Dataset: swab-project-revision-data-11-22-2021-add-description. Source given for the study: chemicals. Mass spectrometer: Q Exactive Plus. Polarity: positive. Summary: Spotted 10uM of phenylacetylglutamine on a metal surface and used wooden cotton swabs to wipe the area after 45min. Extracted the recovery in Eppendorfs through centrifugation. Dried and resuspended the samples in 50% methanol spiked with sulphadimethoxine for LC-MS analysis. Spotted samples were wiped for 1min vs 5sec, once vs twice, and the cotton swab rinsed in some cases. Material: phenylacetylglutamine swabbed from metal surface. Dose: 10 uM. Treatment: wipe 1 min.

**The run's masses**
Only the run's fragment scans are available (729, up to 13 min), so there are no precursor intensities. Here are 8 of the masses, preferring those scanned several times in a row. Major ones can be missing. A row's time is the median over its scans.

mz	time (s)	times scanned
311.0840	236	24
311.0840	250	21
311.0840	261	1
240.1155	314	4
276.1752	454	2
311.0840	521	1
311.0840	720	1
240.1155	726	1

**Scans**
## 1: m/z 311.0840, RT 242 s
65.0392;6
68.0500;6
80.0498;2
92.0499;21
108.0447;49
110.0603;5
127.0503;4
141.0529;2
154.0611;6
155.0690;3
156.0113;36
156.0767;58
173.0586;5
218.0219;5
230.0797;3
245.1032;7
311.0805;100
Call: [M+H]+ of C12H14N4O4S; probably Sulfadimethoxine, COc1cc(NS(=O)(=O)c2ccc(N)cc2)nc(OC)n1 or a near isomer.
Assigned peaks:
- m/z 65.0392 C5H5+
- m/z 68.0500 C4H6N+
- m/z 92.0499 C6H6N+
- m/z 108.0447 C6H6NO+
- m/z 110.0603 C6H8NO+
- m/z 127.0503 C5H7N2O2+
- m/z 154.0611 C6H8N3O2+
- m/z 156.0113 C6H6NO2S+
- m/z 156.0767 C6H10N3O2+
- m/z 245.1032 C12H13N4O2+ (H2O2S lost)
- m/z 311.0805 C12H15N4O4S+ (precursor)
Structure candidates for C12H14N4O4S [M+H]+, most likely first:
- Sulfadimethoxine, COc1cc(NS(=O)(=O)c2ccc(N)cc2)nc(OC)n1: 0.37
- Sulfadoxine, COc1ncnc(NS(=O)(=O)c2ccc(N)cc2)c1OC: 0.11
- sulphamoprine, COc1cc(OC)nc(NS(=O)(=O)c2ccc(N)cc2)n1: 0.04
- not listed: 0.48

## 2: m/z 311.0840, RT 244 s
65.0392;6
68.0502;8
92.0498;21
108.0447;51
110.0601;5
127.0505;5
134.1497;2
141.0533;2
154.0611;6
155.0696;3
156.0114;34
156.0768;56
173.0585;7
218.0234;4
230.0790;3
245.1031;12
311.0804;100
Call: [M+H]+ of C12H14N4O4S; probably Sulfadimethoxine, COc1cc(NS(=O)(=O)c2ccc(N)cc2)nc(OC)n1 or a near isomer.
Assigned peaks:
- m/z 65.0392 C5H5+
- m/z 68.0502 C4H6N+
- m/z 92.0498 C6H6N+
- m/z 108.0447 C6H6NO+
- m/z 110.0601 C6H8NO+
- m/z 127.0505 C5H7N2O2+
- m/z 154.0611 C6H8N3O2+
- m/z 155.0696 C8H11O3+
- m/z 156.0114 C6H6NO2S+
- m/z 156.0768 C6H10N3O2+
- m/z 173.0585 C9H7N3O+•
- m/z 218.0234 C6H8N3O4S+ (C6H7N lost)
- m/z 245.1031 C12H13N4O2+ (H2O2S lost)
- m/z 311.0804 C12H15N4O4S+ (precursor)
Structure candidates for C12H14N4O4S [M+H]+, most likely first:
- Sulfadimethoxine, COc1cc(NS(=O)(=O)c2ccc(N)cc2)nc(OC)n1: 0.37
- Sulfadoxine, COc1ncnc(NS(=O)(=O)c2ccc(N)cc2)c1OC: 0.11
- sulphamoprine, COc1cc(OC)nc(NS(=O)(=O)c2ccc(N)cc2)n1: 0.04
- not listed: 0.48

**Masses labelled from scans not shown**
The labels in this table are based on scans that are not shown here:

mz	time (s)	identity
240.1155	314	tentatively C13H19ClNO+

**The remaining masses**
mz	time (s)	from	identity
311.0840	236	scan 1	likely Sulfadimethoxine or an isomer, C12H14N4O4S [M+H]+, often an added standard
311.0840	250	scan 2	likely Sulfadimethoxine or an isomer, C12H14N4O4S [M+H]+, often an added standard
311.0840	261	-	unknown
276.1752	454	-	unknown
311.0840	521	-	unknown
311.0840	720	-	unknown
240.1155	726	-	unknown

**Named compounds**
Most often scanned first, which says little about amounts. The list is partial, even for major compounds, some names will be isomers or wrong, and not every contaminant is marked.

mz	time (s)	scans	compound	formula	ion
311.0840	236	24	likely Sulfadimethoxine or an isomer, often an added standard	C12H14N4O4S	[M+H]+